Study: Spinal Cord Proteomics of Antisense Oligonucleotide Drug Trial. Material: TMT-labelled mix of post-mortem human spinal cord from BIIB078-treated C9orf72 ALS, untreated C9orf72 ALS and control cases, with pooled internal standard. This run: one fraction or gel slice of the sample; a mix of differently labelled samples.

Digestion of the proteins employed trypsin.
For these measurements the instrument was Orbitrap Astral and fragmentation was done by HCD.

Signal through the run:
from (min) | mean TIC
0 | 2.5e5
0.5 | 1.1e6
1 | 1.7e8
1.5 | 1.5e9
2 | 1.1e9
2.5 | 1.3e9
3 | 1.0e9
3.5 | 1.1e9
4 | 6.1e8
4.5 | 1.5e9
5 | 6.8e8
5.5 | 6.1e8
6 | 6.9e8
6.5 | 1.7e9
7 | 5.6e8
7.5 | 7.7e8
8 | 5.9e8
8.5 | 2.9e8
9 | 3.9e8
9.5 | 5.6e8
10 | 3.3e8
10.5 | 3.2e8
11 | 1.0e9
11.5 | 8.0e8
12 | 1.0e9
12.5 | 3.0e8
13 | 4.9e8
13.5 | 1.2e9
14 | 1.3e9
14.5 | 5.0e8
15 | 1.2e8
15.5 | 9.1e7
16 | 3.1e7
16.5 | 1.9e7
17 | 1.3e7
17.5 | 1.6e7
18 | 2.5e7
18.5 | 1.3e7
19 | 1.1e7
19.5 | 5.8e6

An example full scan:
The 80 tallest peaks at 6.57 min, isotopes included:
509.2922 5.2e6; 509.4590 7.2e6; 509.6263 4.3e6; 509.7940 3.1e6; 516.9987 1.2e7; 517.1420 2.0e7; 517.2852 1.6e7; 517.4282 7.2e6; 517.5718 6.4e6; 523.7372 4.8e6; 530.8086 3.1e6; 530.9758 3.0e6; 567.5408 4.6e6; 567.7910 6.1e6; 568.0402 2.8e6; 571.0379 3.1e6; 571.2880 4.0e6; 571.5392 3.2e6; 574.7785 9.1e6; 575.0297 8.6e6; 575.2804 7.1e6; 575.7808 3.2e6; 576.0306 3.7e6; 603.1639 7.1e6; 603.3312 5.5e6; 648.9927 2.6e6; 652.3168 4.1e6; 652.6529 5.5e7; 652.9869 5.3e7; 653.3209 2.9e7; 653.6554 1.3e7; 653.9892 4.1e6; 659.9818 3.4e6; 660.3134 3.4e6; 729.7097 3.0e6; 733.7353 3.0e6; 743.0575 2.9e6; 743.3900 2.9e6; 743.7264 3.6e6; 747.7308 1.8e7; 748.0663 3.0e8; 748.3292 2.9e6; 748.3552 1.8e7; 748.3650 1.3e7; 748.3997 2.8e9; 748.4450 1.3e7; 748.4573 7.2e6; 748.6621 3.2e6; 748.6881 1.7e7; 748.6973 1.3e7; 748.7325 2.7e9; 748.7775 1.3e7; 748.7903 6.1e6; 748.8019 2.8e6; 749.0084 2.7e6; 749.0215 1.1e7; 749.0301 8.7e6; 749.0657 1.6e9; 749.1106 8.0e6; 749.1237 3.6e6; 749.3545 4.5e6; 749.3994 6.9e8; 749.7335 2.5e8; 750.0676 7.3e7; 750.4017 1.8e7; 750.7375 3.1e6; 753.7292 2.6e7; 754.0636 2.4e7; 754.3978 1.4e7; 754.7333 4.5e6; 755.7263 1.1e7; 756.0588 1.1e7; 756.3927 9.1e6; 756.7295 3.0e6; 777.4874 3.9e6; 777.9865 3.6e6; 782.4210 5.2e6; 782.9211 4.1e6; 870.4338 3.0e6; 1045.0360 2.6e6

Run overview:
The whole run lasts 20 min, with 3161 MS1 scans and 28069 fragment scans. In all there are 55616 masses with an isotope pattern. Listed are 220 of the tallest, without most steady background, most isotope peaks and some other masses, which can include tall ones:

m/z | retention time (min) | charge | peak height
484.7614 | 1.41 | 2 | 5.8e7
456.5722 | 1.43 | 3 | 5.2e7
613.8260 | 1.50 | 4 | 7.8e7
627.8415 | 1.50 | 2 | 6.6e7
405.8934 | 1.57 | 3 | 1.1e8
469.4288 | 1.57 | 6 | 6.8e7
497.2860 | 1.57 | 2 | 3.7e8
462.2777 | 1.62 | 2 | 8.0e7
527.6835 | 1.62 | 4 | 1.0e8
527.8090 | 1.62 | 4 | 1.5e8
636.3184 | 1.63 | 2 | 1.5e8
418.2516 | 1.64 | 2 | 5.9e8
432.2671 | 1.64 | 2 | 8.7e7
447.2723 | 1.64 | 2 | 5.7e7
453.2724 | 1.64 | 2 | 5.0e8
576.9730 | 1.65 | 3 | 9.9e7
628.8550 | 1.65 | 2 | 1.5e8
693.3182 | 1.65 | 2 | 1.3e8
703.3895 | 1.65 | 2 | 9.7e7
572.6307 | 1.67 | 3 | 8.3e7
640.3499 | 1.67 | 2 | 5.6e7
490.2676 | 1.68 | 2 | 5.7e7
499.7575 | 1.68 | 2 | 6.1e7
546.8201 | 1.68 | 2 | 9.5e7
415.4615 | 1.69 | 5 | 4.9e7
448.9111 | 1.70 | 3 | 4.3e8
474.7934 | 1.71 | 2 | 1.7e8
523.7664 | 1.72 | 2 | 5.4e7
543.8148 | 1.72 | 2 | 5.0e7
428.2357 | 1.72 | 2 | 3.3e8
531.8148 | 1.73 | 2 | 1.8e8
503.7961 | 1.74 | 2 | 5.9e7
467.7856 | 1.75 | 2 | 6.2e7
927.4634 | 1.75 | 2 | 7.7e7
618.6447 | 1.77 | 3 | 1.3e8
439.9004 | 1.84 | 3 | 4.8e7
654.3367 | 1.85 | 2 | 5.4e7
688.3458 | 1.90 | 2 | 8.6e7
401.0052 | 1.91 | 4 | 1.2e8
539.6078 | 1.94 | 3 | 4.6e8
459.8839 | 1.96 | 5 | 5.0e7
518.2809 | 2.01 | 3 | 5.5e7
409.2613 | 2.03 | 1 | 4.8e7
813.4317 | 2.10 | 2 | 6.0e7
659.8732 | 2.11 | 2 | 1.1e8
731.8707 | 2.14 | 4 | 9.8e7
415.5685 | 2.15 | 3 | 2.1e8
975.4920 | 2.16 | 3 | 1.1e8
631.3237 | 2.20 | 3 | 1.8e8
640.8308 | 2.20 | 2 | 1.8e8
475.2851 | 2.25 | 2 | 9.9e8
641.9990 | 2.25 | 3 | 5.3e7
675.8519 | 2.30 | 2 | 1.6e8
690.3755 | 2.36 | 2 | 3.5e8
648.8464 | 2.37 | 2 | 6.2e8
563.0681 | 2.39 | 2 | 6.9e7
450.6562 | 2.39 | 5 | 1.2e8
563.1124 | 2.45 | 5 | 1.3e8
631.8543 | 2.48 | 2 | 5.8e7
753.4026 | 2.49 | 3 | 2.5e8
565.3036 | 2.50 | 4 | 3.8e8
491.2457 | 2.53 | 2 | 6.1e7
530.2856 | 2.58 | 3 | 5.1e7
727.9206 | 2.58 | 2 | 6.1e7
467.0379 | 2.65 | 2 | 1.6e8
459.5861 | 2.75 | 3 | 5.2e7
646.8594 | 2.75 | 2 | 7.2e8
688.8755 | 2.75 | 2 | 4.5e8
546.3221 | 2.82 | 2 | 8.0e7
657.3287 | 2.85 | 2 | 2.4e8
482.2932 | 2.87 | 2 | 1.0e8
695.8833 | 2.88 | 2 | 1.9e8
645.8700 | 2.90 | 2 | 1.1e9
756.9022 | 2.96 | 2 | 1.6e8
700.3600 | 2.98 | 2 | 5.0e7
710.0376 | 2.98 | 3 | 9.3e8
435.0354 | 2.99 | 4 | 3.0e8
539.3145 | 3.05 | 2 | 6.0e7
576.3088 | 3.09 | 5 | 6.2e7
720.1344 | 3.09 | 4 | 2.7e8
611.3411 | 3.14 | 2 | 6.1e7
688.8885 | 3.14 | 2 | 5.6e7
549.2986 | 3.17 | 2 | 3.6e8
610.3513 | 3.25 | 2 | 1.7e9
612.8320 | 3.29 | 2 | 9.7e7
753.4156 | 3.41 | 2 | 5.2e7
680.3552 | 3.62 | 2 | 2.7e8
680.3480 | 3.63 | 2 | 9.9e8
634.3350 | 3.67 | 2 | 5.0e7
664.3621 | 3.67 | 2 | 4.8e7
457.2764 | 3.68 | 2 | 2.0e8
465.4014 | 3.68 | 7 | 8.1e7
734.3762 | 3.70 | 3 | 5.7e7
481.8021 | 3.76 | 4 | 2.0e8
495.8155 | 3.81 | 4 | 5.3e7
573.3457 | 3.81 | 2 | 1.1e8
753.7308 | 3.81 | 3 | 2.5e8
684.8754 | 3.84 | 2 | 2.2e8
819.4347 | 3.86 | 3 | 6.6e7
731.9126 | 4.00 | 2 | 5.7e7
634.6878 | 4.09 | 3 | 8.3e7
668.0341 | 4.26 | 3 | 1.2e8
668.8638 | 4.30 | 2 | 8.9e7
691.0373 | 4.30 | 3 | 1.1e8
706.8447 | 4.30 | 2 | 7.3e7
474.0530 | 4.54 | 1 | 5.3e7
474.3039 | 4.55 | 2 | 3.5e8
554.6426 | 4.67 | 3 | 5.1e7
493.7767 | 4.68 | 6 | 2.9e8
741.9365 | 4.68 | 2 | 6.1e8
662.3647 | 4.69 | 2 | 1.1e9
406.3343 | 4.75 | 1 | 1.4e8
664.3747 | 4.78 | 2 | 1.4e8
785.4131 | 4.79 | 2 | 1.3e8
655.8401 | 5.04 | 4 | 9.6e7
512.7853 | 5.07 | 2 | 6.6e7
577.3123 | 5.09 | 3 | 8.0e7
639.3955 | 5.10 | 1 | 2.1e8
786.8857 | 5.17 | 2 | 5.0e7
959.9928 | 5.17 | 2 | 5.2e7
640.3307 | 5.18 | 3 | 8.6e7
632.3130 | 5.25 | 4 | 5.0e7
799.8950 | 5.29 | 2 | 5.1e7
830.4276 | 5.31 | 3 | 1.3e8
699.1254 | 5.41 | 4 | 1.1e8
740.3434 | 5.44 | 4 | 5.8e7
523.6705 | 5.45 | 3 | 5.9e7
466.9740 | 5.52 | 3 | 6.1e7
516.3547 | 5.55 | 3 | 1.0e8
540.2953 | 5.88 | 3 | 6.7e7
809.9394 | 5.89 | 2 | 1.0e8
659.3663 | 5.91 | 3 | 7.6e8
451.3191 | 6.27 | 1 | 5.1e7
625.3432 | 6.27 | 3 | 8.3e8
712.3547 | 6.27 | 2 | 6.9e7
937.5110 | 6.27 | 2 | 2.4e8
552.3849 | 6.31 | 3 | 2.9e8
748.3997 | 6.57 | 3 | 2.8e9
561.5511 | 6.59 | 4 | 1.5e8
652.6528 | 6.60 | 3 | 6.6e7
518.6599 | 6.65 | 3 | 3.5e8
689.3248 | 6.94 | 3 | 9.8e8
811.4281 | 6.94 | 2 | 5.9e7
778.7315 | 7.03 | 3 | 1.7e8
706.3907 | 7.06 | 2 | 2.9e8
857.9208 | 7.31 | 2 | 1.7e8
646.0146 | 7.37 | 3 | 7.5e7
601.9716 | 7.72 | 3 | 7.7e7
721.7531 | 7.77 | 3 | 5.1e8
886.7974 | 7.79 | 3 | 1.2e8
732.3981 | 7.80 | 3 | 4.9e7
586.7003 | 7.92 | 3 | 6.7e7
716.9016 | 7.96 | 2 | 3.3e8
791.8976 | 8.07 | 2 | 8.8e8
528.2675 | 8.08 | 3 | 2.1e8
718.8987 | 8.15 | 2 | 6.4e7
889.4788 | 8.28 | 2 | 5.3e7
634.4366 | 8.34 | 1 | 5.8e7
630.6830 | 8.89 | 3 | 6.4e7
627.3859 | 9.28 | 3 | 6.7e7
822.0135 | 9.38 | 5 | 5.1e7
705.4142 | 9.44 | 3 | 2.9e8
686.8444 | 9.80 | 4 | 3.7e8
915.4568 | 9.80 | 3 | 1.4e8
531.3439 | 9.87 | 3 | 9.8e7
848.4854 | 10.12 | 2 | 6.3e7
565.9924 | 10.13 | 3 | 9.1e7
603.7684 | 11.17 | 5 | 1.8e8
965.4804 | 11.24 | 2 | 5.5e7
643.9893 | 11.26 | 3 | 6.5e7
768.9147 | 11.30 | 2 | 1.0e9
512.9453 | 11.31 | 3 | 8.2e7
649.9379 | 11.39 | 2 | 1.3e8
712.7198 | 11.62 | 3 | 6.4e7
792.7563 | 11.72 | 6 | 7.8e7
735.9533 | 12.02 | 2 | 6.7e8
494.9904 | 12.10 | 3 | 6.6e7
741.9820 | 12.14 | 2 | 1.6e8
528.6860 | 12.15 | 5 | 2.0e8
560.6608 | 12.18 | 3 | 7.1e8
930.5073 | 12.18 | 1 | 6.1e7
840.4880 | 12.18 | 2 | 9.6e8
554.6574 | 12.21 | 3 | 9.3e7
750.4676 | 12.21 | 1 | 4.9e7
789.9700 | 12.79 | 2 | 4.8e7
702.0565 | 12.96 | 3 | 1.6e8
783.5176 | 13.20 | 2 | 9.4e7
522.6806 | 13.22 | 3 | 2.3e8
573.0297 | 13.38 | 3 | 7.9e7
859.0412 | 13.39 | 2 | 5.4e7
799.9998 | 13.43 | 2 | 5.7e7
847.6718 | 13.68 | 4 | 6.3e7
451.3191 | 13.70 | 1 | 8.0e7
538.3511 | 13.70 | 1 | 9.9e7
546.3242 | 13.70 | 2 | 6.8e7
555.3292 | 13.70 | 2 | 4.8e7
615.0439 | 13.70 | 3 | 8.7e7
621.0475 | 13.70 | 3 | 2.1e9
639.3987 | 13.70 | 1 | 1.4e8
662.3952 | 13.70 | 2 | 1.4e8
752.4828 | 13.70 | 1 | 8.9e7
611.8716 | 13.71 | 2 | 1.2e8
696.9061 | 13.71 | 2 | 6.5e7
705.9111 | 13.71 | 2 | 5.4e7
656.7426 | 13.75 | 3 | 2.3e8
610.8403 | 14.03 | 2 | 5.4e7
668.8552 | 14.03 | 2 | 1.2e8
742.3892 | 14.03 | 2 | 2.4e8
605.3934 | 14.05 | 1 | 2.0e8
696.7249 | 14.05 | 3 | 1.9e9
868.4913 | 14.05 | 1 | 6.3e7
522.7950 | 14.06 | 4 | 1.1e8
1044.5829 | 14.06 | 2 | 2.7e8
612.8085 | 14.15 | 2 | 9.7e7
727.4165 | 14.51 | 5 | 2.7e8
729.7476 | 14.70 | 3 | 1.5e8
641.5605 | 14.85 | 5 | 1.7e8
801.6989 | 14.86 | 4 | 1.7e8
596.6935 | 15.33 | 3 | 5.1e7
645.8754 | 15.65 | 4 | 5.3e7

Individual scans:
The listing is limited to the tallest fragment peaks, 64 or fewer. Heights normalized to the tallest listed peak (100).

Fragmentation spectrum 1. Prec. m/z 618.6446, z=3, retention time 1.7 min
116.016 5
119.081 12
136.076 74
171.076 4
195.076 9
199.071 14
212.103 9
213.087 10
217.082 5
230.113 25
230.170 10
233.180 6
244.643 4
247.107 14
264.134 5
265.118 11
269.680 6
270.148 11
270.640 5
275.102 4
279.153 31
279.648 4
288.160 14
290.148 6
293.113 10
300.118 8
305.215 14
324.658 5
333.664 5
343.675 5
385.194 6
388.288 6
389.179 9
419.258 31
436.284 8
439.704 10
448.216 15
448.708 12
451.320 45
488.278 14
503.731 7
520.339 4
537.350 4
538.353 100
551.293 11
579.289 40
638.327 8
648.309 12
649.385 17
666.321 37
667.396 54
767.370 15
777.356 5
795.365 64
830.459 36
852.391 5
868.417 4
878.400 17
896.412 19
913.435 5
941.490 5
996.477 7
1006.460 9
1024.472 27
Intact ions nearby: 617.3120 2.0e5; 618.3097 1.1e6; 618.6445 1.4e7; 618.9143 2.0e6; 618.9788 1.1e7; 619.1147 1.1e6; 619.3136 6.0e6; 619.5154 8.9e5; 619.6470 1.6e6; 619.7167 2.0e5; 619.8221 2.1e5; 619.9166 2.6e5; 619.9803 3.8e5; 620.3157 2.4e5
Peak annotations: 538.353 y2; 136.076 immonium Y; 795.365 b4; 667.396 y3; 451.320 y1; 579.289 b2; 666.321 b3; 830.459 y4; 419.258 b1; 1024.472 b6; 230.113 internal TQ; 896.412 b5; 878.400 b5-H2O; 649.385 y3-H2O; 767.370 a4; 199.071 internal SE-H2O; 305.215 tag ion; 648.309 b3-H2O; 265.118 internal YE-CO; 551.293 a2; 293.113 internal YE; 212.103 internal TQ-H2O; 1006.460 b6-H2O; 638.327 y8²⁺; 996.477 a6; 269.680 y2²⁺; 217.082 internal SE; 777.356 b4-H2O; 941.490 y5-NH3; 868.417 a5; 520.339 y2-H2O; 275.102 internal YE-H2O
Best hit: [TMTpro]-NC[Carbamidomethyl]SETQYESK[TMTpro] (confident)
Protein: 14-3-3 protein gamma (YWHAG, P61981)

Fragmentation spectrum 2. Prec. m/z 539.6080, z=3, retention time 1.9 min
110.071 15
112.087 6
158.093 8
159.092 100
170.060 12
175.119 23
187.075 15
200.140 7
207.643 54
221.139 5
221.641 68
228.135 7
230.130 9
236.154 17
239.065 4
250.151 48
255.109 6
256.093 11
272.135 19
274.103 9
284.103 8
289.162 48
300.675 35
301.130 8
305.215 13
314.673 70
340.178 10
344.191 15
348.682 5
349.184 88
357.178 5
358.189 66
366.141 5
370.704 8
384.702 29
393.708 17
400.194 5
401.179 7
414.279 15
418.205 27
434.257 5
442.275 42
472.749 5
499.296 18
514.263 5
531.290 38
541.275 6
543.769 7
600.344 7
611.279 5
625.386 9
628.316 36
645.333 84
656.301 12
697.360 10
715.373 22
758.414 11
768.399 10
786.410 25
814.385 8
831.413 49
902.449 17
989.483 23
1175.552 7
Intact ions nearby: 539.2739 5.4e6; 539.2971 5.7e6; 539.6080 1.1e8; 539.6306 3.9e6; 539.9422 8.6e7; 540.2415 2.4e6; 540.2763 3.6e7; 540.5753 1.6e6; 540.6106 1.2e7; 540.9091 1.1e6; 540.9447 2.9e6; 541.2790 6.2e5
Peak annotations: 159.092 immonium W; 349.184 b4-H2O²⁺; 645.333 y5; 314.673 b3²⁺; 221.641 b1²⁺; 358.189 b4²⁺; 831.413 y6; 250.151 b2²⁺; 289.162 y2; 442.275 b1; 531.290 y4; 384.702 b5-H2O²⁺; 418.205 y3; 786.410 b5; 175.119 y1; 989.483 y8; 715.373 b4; 272.135 y2-NH3; 499.296 b2; 393.708 b5²⁺; 902.449 y7; 414.279 a1; 110.071 immonium H; 305.215 tag ion; 758.414 a5; 256.093 internal GES-H2O; 768.399 b5-H2O; 697.360 b4-H2O; 274.103 internal GES; 158.093 y1-NH3; 301.130 internal WN; 814.385 y6-NH3; 228.135 internal NL; 600.344 a3; 543.769 b7²⁺; 401.179 y3-NH3; 200.140 internal NL-CO; 1175.552 y10; 112.087 immonium R-NH3; 400.194 y3-H2O; 357.178 internal NLE; 514.263 y4-NH3
Best hit: [TMTpro]-HGESAWNLENR (confident)
Protein: Phosphoglycerate mutase 1 (PGAM1, P18669)

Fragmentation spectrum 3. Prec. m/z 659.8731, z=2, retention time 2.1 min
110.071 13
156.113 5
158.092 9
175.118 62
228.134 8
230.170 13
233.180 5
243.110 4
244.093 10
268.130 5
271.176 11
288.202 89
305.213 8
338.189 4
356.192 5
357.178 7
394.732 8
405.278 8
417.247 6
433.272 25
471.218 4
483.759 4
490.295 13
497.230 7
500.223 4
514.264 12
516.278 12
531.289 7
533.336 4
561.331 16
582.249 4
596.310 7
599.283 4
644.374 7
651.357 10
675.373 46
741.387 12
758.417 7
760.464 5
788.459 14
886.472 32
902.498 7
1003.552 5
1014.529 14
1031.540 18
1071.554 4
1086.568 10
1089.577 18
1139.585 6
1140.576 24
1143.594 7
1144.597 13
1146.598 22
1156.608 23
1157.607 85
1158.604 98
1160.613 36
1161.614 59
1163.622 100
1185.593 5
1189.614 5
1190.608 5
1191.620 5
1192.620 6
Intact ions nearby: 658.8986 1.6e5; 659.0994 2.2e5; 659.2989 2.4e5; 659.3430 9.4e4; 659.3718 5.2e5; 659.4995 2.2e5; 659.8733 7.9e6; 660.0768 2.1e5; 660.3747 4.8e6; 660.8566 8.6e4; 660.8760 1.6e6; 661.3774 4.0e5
Peak annotations: 288.202 y2; 175.118 y1; 675.373 b4; 886.472 y8; 433.272 b1; 1031.540 b7; 561.331 b3; 788.459 b5; 490.295 b2; 514.264 y4-NH3; 741.387 y6-NH3; 271.176 y2-NH3; 651.357 precursor-NH3²⁺; 158.092 y1-NH3; 305.213 tag ion; 405.278 a1; 531.289 y4; 357.178 internal INE; 902.498 b6; 758.417 y6; 644.374 y5; 417.247 y3; 760.464 a5; 356.192 internal GANI; 1003.552 a7; 243.110 internal GAN; 471.218 internal NINE; 533.336 a3
Best hit: [TMTpro]-QGANINEIR (confident)
Protein: Poly(rC)-binding protein 1 (PCBP1, Q15365)

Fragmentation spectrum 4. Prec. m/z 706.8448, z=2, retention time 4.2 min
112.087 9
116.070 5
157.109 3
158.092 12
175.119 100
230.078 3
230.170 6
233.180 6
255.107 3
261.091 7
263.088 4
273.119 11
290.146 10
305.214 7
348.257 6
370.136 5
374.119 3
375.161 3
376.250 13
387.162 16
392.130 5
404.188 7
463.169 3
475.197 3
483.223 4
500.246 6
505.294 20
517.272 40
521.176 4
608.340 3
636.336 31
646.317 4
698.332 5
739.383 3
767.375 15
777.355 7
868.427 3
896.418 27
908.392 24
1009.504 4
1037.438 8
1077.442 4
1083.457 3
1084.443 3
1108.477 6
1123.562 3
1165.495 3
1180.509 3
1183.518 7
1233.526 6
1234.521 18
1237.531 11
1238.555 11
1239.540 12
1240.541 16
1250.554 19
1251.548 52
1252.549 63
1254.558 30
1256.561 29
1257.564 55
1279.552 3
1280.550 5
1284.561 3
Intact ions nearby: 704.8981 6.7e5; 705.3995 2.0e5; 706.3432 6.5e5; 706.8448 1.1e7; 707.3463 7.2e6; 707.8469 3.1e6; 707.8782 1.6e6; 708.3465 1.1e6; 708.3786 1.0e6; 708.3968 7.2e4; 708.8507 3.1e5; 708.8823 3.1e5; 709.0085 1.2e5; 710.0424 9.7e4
Peak annotations: 175.119 y1; 517.272 y4; 636.336 b3; 896.418 b5; 908.392 y7; 505.294 b2; 387.162 y3-NH3; 767.375 b4; 376.250 b1; 158.092 y1-NH3; 273.119 y2-NH3; 290.146 y2; 112.087 immonium R-NH3; 1037.438 y8; 404.188 y3; 305.214 tag ion; 777.355 y6; 261.091 internal EM; 348.257 a1; 500.246 y4-NH3; 698.332 precursor-NH3²⁺; 392.130 internal EMM; 521.176 internal EMME; 1009.504 b6; 646.317 y5; 263.088 internal MM; 230.078 internal ND; 157.109 y1-H2O; 608.340 a3; 374.119 internal EMM-H2O; 868.427 a5; 739.383 a4
Best hit: [TMTpro]-AEMMELNDR (confident)
Protein: Glial fibrillary acidic protein (GFAP, P14136)

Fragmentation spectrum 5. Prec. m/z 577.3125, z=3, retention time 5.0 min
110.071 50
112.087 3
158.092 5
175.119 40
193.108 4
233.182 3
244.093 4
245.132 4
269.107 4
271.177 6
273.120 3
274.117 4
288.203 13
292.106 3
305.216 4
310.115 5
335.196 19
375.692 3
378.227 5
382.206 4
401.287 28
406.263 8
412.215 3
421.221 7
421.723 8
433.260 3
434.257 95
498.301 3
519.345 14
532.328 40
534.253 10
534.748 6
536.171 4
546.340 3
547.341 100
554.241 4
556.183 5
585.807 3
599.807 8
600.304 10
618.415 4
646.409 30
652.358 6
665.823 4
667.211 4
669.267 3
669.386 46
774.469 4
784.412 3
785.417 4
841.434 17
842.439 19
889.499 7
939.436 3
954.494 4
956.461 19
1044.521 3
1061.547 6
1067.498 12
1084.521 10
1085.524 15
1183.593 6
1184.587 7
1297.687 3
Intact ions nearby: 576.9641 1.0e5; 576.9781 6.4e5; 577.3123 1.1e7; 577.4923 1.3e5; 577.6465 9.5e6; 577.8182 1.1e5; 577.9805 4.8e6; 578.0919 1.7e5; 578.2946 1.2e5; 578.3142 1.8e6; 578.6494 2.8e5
Peak annotations: 547.341 b2; 434.257 b1; 110.071 immonium H; 669.386 y5; 532.328 y4; 175.119 y1; 646.409 b3; 401.287 y3; 335.196 y5²⁺; 956.461 y8; 841.434 y7; 519.345 a2; 288.203 y2; 1067.498 y9-NH3; 534.253 y9-NH3²⁺; 1084.521 y9; 600.304 b8²⁺+i; 599.807 b8²⁺; 406.263 a1; 421.221 y7²⁺; 1184.587 y10+i; 889.499 b5; 1183.593 y10; 271.177 y2-NH3; 652.358 y5-NH3; 1061.547 b7; 158.092 y1-NH3; 310.115 internal GDH; 269.107 internal HM; 244.093 internal QD; 774.469 b4; 618.415 a3; 305.216 tag ion; 245.132 internal MI; 1044.521 b7-NH3; 112.087 immonium R-NH3; 784.412 y6; 412.215 y7-H2O²⁺; 939.436 y8-NH3
Best hit: [TMTpro]-EIVQDGDHMIIR (confident)
Protein: Retinol-binding protein 1 (RBP1, P09455)

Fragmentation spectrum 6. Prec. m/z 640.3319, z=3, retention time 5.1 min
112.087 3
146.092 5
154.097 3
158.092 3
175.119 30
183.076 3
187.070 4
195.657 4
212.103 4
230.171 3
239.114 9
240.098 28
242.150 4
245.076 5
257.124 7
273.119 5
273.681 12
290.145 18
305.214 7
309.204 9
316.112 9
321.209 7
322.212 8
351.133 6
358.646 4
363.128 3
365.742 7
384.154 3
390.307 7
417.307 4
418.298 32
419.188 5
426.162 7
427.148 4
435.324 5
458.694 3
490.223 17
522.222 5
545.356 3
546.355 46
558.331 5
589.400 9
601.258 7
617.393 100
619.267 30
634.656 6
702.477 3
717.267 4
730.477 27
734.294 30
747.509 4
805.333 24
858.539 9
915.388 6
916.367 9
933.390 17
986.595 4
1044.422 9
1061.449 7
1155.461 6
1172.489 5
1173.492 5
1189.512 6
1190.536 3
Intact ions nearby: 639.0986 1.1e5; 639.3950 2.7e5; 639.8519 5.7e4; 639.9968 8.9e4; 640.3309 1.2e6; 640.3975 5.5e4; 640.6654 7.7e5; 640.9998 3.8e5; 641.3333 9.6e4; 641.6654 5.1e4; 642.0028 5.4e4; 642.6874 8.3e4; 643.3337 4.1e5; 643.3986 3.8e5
Peak annotations: 617.393 b3; 546.355 b2; 418.298 b1; 619.267 y5; 734.294 y6; 175.119 y1; 730.477 b4; 805.333 y7; 290.145 y2; 490.223 y4; 933.390 y8; 858.539 b5; 1044.422 y9-NH3; 589.400 a3; 916.367 y8-NH3; 316.112 internal ADE; 257.124 internal QQ; 601.258 y5-H2O; 1061.449 y9; 390.307 a1; 305.214 tag ion; 1189.512 y10; 634.656 precursor-NH3³⁺; 522.222 y9-H2O²⁺; 1173.492 y10-NH3+i; 273.119 y2-NH3; 245.076 internal DE; 1172.489 y10-NH3; 419.188 y3; 187.070 internal AD; 358.646 y6-H2O²⁺; 717.267 y6-NH3; 986.595 b6; 242.150 internal LQ; 158.092 y1-NH3; 112.087 immonium R-NH3
Best hit: [TMTpro]-IQALQQQADEAEDR (confident)
Protein: Tropomyosin alpha-4 chain (TPM4, P67936)

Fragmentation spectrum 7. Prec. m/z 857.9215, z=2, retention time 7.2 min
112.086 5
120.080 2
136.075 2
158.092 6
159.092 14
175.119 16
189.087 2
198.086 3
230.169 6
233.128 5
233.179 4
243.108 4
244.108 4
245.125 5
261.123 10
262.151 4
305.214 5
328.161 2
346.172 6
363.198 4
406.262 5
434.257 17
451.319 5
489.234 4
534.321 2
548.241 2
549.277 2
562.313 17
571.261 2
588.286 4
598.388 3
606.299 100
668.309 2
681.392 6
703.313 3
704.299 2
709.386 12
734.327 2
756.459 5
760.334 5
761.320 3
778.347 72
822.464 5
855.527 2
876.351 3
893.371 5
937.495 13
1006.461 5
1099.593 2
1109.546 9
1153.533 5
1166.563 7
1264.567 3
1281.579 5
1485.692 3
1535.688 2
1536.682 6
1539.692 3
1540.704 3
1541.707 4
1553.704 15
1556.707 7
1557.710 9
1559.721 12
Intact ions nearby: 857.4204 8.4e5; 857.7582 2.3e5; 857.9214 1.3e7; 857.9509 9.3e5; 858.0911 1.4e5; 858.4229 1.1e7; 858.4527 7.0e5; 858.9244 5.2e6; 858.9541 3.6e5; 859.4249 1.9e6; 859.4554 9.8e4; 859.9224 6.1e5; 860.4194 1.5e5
Peak annotations: 606.299 y5; 778.347 y7; 434.257 b1; 562.313 b2; 175.119 y1; 159.092 immonium W; 937.495 b5; 709.386 b3; 1109.546 b7; 1166.563 b8; 346.172 y3-NH3; 158.092 y1-NH3; 681.392 a3; 822.464 b4; 112.086 immonium R-NH3; 406.262 a1; 1281.579 y11; 305.214 tag ion; 1006.461 y9; 893.371 y8; 245.125 y2-NH3; 760.334 y7-H2O; 1153.533 y10; 244.108 internal GW; 262.151 y2; 1541.707 b11+i; 588.286 y5-H2O; 363.198 y3; 876.351 y8-NH3; 1540.704 b11; 703.313 y6-H2O; 1264.567 y11-NH3; 761.320 y7-NH3; 549.277 y4; 120.080 immonium F; 534.321 a2; 704.299 y6-NH3; 189.087 internal TS
Best hit: [TMTpro]-EQFLDGDGWTSR (confident)
Protein: Calreticulin (CALR, P27797)

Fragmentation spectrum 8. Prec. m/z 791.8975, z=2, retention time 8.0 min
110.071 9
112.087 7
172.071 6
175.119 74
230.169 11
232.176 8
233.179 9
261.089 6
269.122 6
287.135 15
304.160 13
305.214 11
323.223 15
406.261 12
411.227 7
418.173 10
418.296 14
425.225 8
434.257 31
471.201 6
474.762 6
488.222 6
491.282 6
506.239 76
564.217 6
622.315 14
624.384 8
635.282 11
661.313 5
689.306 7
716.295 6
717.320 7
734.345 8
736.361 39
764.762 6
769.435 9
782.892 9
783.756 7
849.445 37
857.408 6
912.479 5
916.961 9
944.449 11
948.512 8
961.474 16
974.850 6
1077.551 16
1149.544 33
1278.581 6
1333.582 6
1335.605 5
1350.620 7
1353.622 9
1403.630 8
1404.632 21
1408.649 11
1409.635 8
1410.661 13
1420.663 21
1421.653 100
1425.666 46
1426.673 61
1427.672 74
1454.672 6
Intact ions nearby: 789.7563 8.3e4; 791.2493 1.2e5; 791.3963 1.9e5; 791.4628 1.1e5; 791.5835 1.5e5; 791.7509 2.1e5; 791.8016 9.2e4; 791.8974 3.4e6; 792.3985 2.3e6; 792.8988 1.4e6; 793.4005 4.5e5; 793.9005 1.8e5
Peak annotations: 506.239 y4; 175.119 y1; 736.361 b4; 849.445 b5; 1149.544 y10; 434.257 b1; 1077.551 b7; 961.474 y8; 287.135 y2-NH3; 622.315 b3; 304.160 y2; 406.261 a1; 944.449 y8-NH3; 635.282 y5; 305.214 tag ion; 418.173 y3-NH3; 782.892 precursor-H2O²⁺; 948.512 b6; 734.345 y6; 717.320 y6-NH3; 112.087 immonium R-NH3; 261.089 internal ME; 488.222 y4-H2O; 491.282 b2
Best hit: [TMTpro]-EGMNIVEAMER (confident)
Protein: Peptidyl-prolyl cis-trans isomerase A (PPIA, P62937)

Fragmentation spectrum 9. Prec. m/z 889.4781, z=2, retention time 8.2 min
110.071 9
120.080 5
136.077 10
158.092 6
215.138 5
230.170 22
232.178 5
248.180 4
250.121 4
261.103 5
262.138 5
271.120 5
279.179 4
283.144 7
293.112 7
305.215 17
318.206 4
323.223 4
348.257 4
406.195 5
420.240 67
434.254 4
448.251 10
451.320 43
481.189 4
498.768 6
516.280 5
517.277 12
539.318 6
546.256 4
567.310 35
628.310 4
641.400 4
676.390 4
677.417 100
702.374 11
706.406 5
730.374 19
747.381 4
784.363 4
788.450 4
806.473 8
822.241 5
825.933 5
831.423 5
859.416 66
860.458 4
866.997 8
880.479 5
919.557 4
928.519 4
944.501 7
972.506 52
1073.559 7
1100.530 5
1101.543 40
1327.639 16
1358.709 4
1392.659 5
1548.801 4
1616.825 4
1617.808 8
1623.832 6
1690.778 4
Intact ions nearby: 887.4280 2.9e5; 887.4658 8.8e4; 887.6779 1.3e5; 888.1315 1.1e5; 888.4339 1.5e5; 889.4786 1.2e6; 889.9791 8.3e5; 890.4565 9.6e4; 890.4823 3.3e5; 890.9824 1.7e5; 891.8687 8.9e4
Peak annotations: 677.417 y3; 420.240 b1; 859.416 b4; 972.506 b5; 451.320 y1; 1101.543 b6; 567.310 b2; 730.374 b3; 305.215 tag ion; 1327.639 b8; 702.374 a3; 136.077 immonium Y; 944.501 a5; 293.112 internal YE; 539.318 a2; 831.423 a4; 880.479 precursor-H2O²⁺; 120.080 immonium F; 516.280 y6-NH3²⁺; 406.195 internal YEL; 1358.709 y8; 788.450 y4-H2O
Best hit: [TMTpro]-DFYELEPEK[TMTpro] (confident)
Protein: Glycogen phosphorylase, brain form (PYGB, P11216)

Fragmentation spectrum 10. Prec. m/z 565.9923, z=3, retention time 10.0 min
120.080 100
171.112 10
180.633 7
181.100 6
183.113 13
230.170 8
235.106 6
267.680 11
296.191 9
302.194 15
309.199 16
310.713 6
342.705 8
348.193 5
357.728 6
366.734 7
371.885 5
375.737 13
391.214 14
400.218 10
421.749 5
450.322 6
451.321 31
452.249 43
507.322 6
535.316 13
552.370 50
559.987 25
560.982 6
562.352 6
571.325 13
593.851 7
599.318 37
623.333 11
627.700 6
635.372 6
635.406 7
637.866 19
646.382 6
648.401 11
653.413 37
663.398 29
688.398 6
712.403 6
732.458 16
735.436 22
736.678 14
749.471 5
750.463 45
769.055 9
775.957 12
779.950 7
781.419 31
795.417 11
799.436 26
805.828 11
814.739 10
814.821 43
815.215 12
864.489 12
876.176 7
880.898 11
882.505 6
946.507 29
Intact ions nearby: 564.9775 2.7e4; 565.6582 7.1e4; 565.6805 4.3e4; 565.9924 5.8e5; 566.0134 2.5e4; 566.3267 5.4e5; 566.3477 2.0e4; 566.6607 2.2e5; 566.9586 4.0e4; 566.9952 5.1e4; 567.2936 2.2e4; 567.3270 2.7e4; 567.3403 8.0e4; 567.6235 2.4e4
Peak annotations: 120.080 immonium F; 552.370 y2; 750.463 y4; 452.249 b1; 653.413 y3; 599.318 b2; 451.321 y1; 781.419 b4-H2O; 946.507 b5; 799.436 b4; 559.987 precursor-H2O³⁺; 735.436 b4-CH4SO; 732.458 y4-H2O; 375.737 y4²⁺; 535.316 b2-CH4SO; 571.325 a2; 267.680 y2-H2O²⁺; 648.401 b3-CH4SO; 366.734 y4-H2O²⁺; 635.406 y3-H2O; 712.403 b3; 882.505 b5-CH4SO; 235.106 internal SF; 348.193 internal FLS
Best hit: [TMTpro]-M[Oxidation]FLSFPTTK[TMTpro] (confident)
Protein: Hemoglobin subunit alpha (HBA1, P69905) (or a close relative)

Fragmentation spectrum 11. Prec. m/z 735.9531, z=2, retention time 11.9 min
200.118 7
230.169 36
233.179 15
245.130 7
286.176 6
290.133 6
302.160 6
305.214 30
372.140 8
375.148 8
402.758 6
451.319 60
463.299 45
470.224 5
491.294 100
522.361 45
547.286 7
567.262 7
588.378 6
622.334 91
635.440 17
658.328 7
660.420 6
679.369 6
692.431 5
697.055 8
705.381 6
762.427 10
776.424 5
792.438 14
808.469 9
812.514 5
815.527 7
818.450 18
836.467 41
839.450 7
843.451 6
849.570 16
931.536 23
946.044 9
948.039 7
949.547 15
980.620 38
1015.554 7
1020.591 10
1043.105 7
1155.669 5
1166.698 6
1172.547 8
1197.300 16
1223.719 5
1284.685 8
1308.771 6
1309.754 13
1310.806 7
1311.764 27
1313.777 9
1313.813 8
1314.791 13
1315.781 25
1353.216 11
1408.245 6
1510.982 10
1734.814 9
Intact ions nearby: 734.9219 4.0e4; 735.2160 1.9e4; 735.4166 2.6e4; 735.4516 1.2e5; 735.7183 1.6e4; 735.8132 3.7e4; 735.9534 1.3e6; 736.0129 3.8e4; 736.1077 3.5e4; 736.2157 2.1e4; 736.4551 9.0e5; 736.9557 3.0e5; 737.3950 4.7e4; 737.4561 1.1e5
Peak annotations: 491.294 b1; 622.334 b2; 451.319 y1; 522.361 y2; 463.299 a1; 836.467 b4; 980.620 y6; 305.214 tag ion; 931.536 b5-H2O; 818.450 b4-H2O; 635.440 y3; 849.570 y5; 949.547 b5; 1020.591 b6; 808.469 a4; 245.130 internal ML; 286.176 internal TLA
Best hit: [TMTpro]-WMLTLAK[TMTpro] (probable)
Protein: 2',3'-cyclic-nucleotide 3'-phosphodiesterase (CNP, P09543)

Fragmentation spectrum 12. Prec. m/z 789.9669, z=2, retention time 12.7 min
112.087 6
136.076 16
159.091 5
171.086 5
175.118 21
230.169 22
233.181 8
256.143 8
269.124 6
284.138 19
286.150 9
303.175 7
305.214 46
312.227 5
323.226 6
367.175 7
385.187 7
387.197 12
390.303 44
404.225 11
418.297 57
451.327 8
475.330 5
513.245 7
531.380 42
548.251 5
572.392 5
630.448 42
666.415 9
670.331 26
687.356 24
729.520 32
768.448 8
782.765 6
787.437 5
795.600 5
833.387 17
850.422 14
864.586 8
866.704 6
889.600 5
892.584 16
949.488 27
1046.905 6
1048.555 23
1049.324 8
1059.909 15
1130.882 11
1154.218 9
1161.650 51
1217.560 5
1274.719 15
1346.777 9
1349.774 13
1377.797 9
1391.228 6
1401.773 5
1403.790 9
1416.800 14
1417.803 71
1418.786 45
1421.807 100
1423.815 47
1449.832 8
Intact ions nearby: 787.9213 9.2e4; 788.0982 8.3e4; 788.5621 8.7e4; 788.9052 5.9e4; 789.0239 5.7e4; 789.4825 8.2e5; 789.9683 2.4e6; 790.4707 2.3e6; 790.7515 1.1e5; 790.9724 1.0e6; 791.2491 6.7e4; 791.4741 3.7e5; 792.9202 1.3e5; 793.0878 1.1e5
Peak annotations: 418.297 b1; 1161.650 y9; 305.214 tag ion; 390.303 a1; 531.380 b2; 630.448 b3; 729.520 b4; 949.488 y7; 670.331 y5-NH3; 687.356 y5; 1048.555 y8; 175.118 y1; 284.138 internal PW; 833.387 y6-NH3; 136.076 immonium Y; 892.584 b5; 850.422 y6; 387.197 y3-NH3; 404.225 y3; 286.150 y2-NH3; 864.586 a5; 256.143 internal PW-CO; 303.175 y2; 385.187 internal PWT; 513.245 internal PWTQ; 367.175 internal PWT-H2O; 112.087 immonium R-NH3; 159.091 immonium W; 548.251 internal YPWT; 312.227 internal LVV
Best hit: [TMTpro]-LLVVYPWTQR (confident)
Protein: Hemoglobin subunit beta (HBB, P68871) (or a close relative)

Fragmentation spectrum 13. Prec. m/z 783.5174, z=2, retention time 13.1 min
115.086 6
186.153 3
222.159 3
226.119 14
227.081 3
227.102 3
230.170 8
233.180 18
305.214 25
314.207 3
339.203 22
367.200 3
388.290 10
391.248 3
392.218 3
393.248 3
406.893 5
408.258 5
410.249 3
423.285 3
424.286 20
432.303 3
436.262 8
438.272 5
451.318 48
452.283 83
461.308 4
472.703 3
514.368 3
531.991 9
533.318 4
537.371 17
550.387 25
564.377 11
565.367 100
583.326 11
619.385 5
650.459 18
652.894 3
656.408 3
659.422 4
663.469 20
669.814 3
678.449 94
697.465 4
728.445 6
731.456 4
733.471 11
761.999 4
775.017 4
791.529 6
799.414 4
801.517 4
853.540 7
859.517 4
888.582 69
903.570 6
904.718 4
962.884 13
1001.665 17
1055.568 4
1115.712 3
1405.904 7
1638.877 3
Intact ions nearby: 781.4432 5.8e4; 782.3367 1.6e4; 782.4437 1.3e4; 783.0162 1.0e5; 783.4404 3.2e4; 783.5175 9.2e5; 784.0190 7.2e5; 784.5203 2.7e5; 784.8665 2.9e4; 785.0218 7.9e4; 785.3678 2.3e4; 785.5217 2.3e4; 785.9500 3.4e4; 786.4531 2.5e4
Peak annotations: 565.367 b2; 678.449 b3; 452.283 b1; 888.582 y5; 451.318 y1; 550.387 y2; 305.214 tag ion; 339.203 internal IPQ; 424.286 a1; 663.469 y3; 650.459 a3; 537.371 a2; 1001.665 y6; 226.119 internal PQ; 791.529 y4; 438.272 internal PQIV; 1115.712 b7
Best hit: [TMTpro]-FIIPQIVK[TMTpro] (confident)
Protein: L-lactate dehydrogenase B chain (LDHB, P07195)

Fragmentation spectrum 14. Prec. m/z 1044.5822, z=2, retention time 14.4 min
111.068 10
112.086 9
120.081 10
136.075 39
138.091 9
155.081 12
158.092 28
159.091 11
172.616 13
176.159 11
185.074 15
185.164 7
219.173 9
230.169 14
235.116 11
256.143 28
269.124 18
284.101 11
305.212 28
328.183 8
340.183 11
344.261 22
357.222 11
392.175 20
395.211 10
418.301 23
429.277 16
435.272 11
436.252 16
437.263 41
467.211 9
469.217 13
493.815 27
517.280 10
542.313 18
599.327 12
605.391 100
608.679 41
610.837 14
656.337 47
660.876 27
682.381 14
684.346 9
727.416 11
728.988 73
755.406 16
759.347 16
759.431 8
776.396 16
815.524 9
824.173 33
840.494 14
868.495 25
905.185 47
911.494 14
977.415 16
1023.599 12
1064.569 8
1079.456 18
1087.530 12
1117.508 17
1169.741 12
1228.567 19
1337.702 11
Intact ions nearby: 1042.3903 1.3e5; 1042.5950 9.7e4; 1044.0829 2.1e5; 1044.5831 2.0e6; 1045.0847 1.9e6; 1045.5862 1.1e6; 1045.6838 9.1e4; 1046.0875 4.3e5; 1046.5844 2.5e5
Peak annotations: 605.391 y3; 656.337 b3; 136.075 immonium Y; 305.212 tag ion; 868.495 b5; 436.252 b1; 755.406 b4; 610.837 y8²⁺; 840.494 a5; 469.217 internal PWNA; 159.091 immonium W; 120.081 immonium F
Best hit: [TMTpro]-MYGVLPWNAFPGK[TMTpro] (confident)
Protein: Myelin proteolipid protein (PLP1, P60201)

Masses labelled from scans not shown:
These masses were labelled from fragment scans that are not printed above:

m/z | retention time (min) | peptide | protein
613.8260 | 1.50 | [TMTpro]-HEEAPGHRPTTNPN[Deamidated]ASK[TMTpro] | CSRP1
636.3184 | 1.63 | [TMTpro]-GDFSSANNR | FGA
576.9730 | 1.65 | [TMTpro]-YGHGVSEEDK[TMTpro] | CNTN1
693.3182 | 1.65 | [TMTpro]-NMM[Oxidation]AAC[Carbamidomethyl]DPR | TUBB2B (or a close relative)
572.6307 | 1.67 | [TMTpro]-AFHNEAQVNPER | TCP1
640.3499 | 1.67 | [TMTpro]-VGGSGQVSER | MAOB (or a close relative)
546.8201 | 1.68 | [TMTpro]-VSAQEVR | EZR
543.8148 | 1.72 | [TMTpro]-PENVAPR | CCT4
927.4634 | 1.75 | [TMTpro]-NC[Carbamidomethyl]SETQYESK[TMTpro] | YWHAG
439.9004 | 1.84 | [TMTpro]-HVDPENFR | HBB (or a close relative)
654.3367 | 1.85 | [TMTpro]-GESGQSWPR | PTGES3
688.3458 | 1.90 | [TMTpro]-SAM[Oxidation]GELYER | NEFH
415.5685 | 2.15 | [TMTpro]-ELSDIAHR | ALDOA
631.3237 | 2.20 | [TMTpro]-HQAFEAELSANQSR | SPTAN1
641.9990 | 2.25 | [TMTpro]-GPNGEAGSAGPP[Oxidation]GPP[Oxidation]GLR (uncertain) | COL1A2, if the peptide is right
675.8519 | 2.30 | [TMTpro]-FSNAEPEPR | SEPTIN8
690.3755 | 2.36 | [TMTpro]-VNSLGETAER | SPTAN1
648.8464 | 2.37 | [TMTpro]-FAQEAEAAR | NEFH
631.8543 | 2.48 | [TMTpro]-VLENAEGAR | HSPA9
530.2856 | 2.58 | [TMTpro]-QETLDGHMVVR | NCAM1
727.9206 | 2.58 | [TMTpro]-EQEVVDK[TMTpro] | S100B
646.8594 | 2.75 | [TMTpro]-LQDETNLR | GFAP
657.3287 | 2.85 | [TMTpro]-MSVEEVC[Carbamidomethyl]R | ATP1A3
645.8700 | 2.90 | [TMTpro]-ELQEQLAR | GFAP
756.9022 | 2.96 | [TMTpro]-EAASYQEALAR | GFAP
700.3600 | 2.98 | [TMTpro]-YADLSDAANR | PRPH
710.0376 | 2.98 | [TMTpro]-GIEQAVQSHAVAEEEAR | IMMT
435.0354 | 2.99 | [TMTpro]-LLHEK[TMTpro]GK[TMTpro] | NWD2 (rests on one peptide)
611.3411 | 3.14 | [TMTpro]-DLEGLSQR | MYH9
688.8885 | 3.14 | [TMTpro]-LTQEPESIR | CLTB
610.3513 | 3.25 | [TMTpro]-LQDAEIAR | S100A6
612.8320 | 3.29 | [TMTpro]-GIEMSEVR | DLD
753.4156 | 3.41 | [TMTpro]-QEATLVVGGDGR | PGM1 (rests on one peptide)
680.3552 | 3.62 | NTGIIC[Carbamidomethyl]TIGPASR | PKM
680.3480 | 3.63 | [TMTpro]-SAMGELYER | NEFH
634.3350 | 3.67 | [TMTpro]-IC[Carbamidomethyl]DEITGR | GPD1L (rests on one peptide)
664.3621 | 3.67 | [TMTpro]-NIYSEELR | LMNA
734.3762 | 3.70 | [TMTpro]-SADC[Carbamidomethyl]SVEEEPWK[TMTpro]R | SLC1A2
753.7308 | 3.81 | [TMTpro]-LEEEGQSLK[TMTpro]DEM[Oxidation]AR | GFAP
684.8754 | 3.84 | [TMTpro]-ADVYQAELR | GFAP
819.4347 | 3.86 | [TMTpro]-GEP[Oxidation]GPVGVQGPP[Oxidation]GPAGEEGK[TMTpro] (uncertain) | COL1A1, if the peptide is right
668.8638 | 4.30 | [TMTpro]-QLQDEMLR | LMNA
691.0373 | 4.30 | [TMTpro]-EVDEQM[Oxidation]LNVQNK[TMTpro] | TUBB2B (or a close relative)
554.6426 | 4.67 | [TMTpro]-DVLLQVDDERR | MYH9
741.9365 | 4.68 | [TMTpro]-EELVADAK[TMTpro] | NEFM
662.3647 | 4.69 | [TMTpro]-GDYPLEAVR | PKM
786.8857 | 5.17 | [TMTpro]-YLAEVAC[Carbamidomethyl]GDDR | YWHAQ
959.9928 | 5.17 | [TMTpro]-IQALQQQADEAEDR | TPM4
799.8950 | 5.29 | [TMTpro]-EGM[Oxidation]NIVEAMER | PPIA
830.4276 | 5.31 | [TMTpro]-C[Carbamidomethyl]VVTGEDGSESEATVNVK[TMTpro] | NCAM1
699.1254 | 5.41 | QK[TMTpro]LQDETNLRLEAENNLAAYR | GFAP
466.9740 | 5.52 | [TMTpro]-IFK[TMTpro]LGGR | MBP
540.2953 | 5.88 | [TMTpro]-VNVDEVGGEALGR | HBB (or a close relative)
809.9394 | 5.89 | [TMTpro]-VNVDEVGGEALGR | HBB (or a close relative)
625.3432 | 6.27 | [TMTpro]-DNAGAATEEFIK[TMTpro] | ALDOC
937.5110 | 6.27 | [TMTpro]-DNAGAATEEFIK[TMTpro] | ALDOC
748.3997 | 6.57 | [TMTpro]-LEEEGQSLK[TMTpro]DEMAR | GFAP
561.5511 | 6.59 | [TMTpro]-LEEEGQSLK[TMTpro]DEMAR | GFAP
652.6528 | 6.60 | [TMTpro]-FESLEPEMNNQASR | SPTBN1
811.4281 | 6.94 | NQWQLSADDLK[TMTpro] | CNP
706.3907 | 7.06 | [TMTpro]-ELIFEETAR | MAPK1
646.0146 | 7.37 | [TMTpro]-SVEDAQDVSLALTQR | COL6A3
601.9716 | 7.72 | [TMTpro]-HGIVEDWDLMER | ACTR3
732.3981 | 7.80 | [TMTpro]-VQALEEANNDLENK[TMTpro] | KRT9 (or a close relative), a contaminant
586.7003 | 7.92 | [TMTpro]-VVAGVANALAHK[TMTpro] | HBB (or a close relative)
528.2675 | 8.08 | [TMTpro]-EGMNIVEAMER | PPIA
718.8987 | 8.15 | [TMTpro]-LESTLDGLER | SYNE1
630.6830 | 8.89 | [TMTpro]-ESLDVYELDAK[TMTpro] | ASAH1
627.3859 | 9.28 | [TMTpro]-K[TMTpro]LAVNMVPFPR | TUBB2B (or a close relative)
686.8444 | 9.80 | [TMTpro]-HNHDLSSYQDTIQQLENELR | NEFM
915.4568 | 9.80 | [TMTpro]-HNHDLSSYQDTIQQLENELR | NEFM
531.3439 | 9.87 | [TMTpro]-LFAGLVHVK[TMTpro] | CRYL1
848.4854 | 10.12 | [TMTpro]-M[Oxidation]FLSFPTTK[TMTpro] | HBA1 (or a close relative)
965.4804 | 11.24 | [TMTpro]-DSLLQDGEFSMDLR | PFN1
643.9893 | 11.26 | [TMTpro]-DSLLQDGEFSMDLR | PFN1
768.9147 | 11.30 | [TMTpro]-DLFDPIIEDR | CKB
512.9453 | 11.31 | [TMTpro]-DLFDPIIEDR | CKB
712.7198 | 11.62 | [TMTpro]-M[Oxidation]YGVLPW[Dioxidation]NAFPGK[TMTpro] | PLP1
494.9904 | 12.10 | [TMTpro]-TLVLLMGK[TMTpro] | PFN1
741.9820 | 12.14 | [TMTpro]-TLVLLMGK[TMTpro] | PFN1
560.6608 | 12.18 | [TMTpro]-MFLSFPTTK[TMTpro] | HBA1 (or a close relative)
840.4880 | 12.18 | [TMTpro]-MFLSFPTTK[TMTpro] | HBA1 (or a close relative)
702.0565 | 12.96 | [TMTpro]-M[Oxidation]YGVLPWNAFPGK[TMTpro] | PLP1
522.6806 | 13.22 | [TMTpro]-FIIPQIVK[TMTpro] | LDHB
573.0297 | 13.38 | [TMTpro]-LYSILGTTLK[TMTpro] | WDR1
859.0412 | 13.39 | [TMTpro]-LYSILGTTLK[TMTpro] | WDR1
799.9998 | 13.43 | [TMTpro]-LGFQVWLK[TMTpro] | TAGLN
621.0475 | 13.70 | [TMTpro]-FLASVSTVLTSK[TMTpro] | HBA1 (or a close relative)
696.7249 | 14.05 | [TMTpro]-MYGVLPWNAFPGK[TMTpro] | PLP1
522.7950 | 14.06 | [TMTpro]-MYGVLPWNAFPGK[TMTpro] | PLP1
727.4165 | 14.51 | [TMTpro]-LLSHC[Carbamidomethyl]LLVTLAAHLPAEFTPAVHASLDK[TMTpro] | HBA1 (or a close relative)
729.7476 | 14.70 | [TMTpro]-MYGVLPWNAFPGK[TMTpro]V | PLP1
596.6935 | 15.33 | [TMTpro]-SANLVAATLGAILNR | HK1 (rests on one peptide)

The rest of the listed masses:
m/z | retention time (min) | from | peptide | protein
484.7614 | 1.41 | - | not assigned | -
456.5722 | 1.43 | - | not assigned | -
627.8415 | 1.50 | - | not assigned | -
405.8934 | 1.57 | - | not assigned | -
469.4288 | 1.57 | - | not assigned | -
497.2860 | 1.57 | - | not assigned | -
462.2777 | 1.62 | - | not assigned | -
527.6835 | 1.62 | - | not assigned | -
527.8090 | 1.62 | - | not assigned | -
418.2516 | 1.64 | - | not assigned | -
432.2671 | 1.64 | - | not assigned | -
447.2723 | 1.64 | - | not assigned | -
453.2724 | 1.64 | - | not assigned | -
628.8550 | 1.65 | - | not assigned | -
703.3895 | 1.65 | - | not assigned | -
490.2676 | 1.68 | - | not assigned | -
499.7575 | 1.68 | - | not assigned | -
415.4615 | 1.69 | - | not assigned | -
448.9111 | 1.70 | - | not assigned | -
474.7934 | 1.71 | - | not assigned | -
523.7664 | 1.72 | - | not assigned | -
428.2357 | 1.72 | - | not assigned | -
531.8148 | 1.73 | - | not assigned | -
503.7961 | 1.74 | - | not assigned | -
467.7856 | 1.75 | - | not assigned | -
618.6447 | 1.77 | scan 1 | [TMTpro]-NC[Carbamidomethyl]SETQYESK[TMTpro] | YWHAG
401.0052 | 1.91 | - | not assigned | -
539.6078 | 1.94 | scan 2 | [TMTpro]-HGESAWNLENR | PGAM1
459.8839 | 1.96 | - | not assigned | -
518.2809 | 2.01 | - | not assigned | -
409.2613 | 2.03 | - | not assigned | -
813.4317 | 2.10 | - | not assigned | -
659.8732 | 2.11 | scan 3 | [TMTpro]-QGANINEIR | PCBP1
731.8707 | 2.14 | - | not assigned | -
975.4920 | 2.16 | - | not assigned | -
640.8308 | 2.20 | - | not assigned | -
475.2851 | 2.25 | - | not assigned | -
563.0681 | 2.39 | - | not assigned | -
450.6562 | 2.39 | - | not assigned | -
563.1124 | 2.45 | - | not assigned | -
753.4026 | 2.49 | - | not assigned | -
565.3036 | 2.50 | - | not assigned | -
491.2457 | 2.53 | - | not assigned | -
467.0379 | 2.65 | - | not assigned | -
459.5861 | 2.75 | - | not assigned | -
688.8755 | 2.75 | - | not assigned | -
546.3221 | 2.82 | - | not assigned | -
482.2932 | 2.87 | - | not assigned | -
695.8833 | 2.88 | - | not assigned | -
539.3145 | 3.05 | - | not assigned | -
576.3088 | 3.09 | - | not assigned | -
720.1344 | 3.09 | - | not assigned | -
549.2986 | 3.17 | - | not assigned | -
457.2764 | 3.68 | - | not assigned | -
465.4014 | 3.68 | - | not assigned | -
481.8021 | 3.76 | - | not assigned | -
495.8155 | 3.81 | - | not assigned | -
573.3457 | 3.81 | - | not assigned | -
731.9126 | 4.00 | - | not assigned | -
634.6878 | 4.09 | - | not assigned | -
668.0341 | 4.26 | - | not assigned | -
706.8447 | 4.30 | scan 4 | [TMTpro]-AEMMELNDR | GFAP
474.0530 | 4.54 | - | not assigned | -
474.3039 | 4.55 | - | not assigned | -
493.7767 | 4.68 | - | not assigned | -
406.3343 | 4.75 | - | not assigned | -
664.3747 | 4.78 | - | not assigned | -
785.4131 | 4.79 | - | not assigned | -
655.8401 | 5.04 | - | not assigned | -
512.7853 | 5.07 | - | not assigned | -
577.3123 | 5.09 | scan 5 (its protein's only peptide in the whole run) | [TMTpro]-EIVQDGDHMIIR | RBP1 (rests on one peptide)
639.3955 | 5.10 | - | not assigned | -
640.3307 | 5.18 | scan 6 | [TMTpro]-IQALQQQADEAEDR | TPM4
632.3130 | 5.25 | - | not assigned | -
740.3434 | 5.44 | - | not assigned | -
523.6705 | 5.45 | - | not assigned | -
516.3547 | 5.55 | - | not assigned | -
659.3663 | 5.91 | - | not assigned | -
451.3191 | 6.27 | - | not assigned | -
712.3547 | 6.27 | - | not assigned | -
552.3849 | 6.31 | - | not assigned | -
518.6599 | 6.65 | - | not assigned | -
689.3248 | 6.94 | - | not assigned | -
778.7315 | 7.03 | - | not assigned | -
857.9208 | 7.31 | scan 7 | [TMTpro]-EQFLDGDGWTSR | CALR
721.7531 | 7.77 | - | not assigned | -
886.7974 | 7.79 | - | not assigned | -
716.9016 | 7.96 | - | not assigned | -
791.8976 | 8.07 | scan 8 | [TMTpro]-EGMNIVEAMER | PPIA
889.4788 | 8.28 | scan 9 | [TMTpro]-DFYELEPEK[TMTpro] | PYGB
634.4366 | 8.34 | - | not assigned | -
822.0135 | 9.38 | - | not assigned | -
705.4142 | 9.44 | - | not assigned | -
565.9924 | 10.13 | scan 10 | [TMTpro]-M[Oxidation]FLSFPTTK[TMTpro] | HBA1 (or a close relative)
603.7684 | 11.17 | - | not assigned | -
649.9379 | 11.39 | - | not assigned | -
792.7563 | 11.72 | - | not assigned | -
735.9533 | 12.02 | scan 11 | [TMTpro]-WMLTLAK[TMTpro] | CNP
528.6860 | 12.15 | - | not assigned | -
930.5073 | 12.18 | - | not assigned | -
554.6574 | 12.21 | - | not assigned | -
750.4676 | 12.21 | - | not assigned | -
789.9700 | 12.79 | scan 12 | [TMTpro]-LLVVYPWTQR | HBB (or a close relative)
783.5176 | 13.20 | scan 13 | [TMTpro]-FIIPQIVK[TMTpro] | LDHB
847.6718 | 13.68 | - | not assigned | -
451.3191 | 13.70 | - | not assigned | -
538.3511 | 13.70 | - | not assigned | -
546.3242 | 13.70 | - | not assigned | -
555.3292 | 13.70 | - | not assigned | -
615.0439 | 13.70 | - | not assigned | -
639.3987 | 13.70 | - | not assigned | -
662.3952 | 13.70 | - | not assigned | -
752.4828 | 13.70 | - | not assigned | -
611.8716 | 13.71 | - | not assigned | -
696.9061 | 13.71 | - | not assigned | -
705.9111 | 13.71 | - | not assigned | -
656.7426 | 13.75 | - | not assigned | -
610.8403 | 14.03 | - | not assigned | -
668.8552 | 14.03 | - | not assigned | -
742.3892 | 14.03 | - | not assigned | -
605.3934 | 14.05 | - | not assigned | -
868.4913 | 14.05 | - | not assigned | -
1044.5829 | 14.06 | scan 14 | [TMTpro]-MYGVLPWNAFPGK[TMTpro] | PLP1
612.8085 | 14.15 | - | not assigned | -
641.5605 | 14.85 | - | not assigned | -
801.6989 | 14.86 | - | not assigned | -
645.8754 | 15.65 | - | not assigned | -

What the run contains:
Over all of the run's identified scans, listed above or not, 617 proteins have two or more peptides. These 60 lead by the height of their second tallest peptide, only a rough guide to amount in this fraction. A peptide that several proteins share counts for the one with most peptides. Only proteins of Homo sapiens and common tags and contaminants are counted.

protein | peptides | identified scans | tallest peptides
Glial fibrillary acidic protein (GFAP, P14136) | 58 | 103 | 2.8e9 1.1e9 7.2e8
Neurofilament heavy polypeptide (NEFH, P12036) | 17 | 33 | 1.2e9 9.9e8 6.2e8
Hemoglobin subunit alpha (HBA1, P69905) | 9 | 53 | 2.1e9 9.6e8 2.7e8
Neurofilament medium polypeptide (NEFM, P07197) | 19 | 35 | 6.1e8 3.7e8 3.9e7
Pyruvate kinase PKM (PKM, P14618) | 10 | 20 | 1.1e9 2.7e8 4.6e7
Fructose-bisphosphate aldolase A (ALDOA, P04075) | 11 | 16 | 2.6e8 2.1e8 8.7e6
Spectrin alpha chain, non-erythrocytic 1 (SPTAN1, Q13813) | 31 | 44 | 3.5e8 1.8e8 4.4e7
Myelin proteolipid protein (PLP1, P60201) | 15 | 62 | 1.9e9 1.5e8 3.9e7
Tubulin beta-2B chain (TUBB2B, Q9BVA1) (or a close relative) | 19 | 34 | 1.3e8 1.1e8 6.7e7
Hemoglobin subunit beta (HBB, P68871) | 14 | 20 | 1.0e8 6.7e7 4.8e7
Profilin-1 (PFN1, P07737) | 2 | 14 | 1.6e8 6.5e7
2',3'-cyclic-nucleotide 3'-phosphodiesterase (CNP, P09543) | 7 | 13 | 6.7e8 5.9e7 3.5e7
Neural cell adhesion molecule 1 (NCAM1, P13591) | 5 | 9 | 1.3e8 5.1e7 2.7e7
Myosin-9 (MYH9, P35579) | 5 | 6 | 6.1e7 5.1e7 2.0e6
Prelamin-A/C (LMNA, P02545) | 6 | 7 | 8.9e7 4.8e7 2.6e6
14-3-3 protein gamma (YWHAG, P61981) | 10 | 14 | 1.3e8 3.9e7 4.2e6
Spectrin beta chain, non-erythrocytic 1 (SPTBN1, Q01082) | 19 | 29 | 6.6e7 3.1e7 8.2e6
Laminin subunit beta-2 (LAMB2, P55268) | 7 | 9 | 3.0e7 2.9e7 2.7e7
Excitatory amino acid transporter 2 (SLC1A2, P43004) | 2 | 4 | 5.7e7 2.9e7
Neuronal-specific septin-3 (SEPTIN3, Q9UH03) | 2 | 5 | 4.6e7 2.7e7
Fascin (FSCN1, Q16658) | 4 | 7 | 2.7e7 2.4e7 7.2e5
Myelin basic protein (MBP, P02686) | 9 | 14 | 6.1e7 2.1e7 1.7e7
Basement membrane-specific heparan sulfate proteoglycan core protein (HSPG2, P98160) | 12 | 18 | 2.5e7 2.0e7 1.1e7
Collagen alpha-2(I) chain (COL1A2, P08123) | 8 | 14 | 5.3e7 2.0e7 5.6e6
Dihydropyrimidinase-related protein 2 (DPYSL2, Q16555) | 9 | 13 | 3.6e8 2.0e7 3.3e6
Tropomyosin alpha-4 chain (TPM4, P67936) | 6 | 9 | 8.6e7 1.9e7 1.4e7
Aspartate--tRNA ligase, cytoplasmic (DARS1, P14868) | 4 | 7 | 3.4e7 1.9e7 2.3e5
Protein S100-B (S100B, P04271) | 9 | 15 | 6.1e7 1.8e7 7.9e6
Acid ceramidase (ASAH1, Q13510) | 3 | 12 | 6.4e7 1.6e7 5.2e5
Serine/threonine-protein phosphatase 2A 65 kDa regulatory subunit A alpha isoform (PPP2R1A, P30153) | 4 | 7 | 2.5e7 1.6e7 8.0e5
Cytoplasmic dynein 1 heavy chain 1 (DYNC1H1, Q14204) | 22 | 28 | 8.2e7 1.5e7 1.2e7
Neurofilament light polypeptide (NEFL, P07196) | 12 | 14 | 2.0e7 1.5e7 1.1e7
Tropomodulin-2 (TMOD2, Q9NZR1) | 2 | 4 | 3.8e7 1.5e7
Glyceraldehyde-3-phosphate dehydrogenase (GAPDH, P04406) | 7 | 15 | 3.6e7 1.4e7 4.2e6
Collagen alpha-3(VI) chain (COL6A3, P12111) | 6 | 9 | 7.5e7 1.4e7 7.4e6
Transgelin-3 (TAGLN3, Q9UI15) | 5 | 6 | 2.4e7 1.4e7 1.4e6
T-complex protein 1 subunit delta (CCT4, P50991) | 2 | 3 | 5.0e7 1.4e7
Albumin (ALB, P02768) | 22 | 31 | 1.7e7 1.3e7 9.4e6
Neuroblast differentiation-associated protein AHNAK (AHNAK, Q09666) | 18 | 20 | 1.3e7 1.3e7 8.4e6
Vimentin (VIM, P08670) | 16 | 29 | 1.3e7 1.2e7 9.9e6
Actin, cytoplasmic 2 (ACTG1, P63261) | 10 | 15 | 1.3e7 1.2e7 4.4e6
Filamin-A (FLNA, P21333) | 6 | 10 | 2.3e7 1.2e7 1.6e6
Protein S100-A6 (S100A6, P06703) | 4 | 8 | 1.7e9 1.2e7 1.8e6
14-3-3 protein epsilon (YWHAE, P62258) | 5 | 13 | 2.9e7 1.1e7 9.5e6
Phosphoglycerate mutase 1 (PGAM1, P18669) | 8 | 10 | 4.6e8 1.1e7 6.3e6
Histone H2A type 1-A (H2AC1, Q96QV6) (or a close relative) | 3 | 8 | 2.2e7 1.1e7 8.0e6
Myosin-14 (MYH14, Q7Z406) | 3 | 5 | 1.5e7 1.1e7 3.5e5
Ankyrin-2 (ANK2, Q01484) | 6 | 9 | 1.1e7 1.0e7 5.7e6
Staphylococcal nuclease domain-containing protein 1 (SND1, Q7KZF4) | 2 | 4 | 1.3e7 1.0e7
Tubulin alpha-1A chain (TUBA1A, Q71U36) (or a close relative) | 14 | 23 | 1.2e7 9.5e6 6.4e6
Creatine kinase B-type (CKB, P12277) | 11 | 31 | 1.0e9 9.1e6 3.6e6
Filamin-C (FLNC, Q14315) | 12 | 16 | 1.4e7 9.1e6 2.9e6
Aconitate hydratase, mitochondrial (ACO2, Q99798) | 5 | 6 | 2.1e7 9.1e6 3.3e6
Exportin-1 (XPO1, O14980) | 3 | 4 | 1.1e7 9.1e6 4.7e5
D-3-phosphoglycerate dehydrogenase (PHGDH, O43175) | 5 | 7 | 2.8e7 8.8e6 5.3e6
Gamma-synuclein (SNCG, O76070) | 4 | 6 | 1.5e7 8.7e6 1.5e6
Annexin A2 (ANXA2, P07355) (or a close relative) | 7 | 8 | 5.6e8 8.5e6 1.1e6
Dynamin-2 (DNM2, P50570) | 4 | 5 | 1.0e7 8.0e6 5.5e5
Microtubule-associated protein 1B (MAP1B, P46821) | 19 | 25 | 4.0e7 7.6e6 5.2e6
Collagen alpha-1(I) chain (COL1A1, P02452) | 9 | 11 | 6.6e7 7.5e6 2.8e6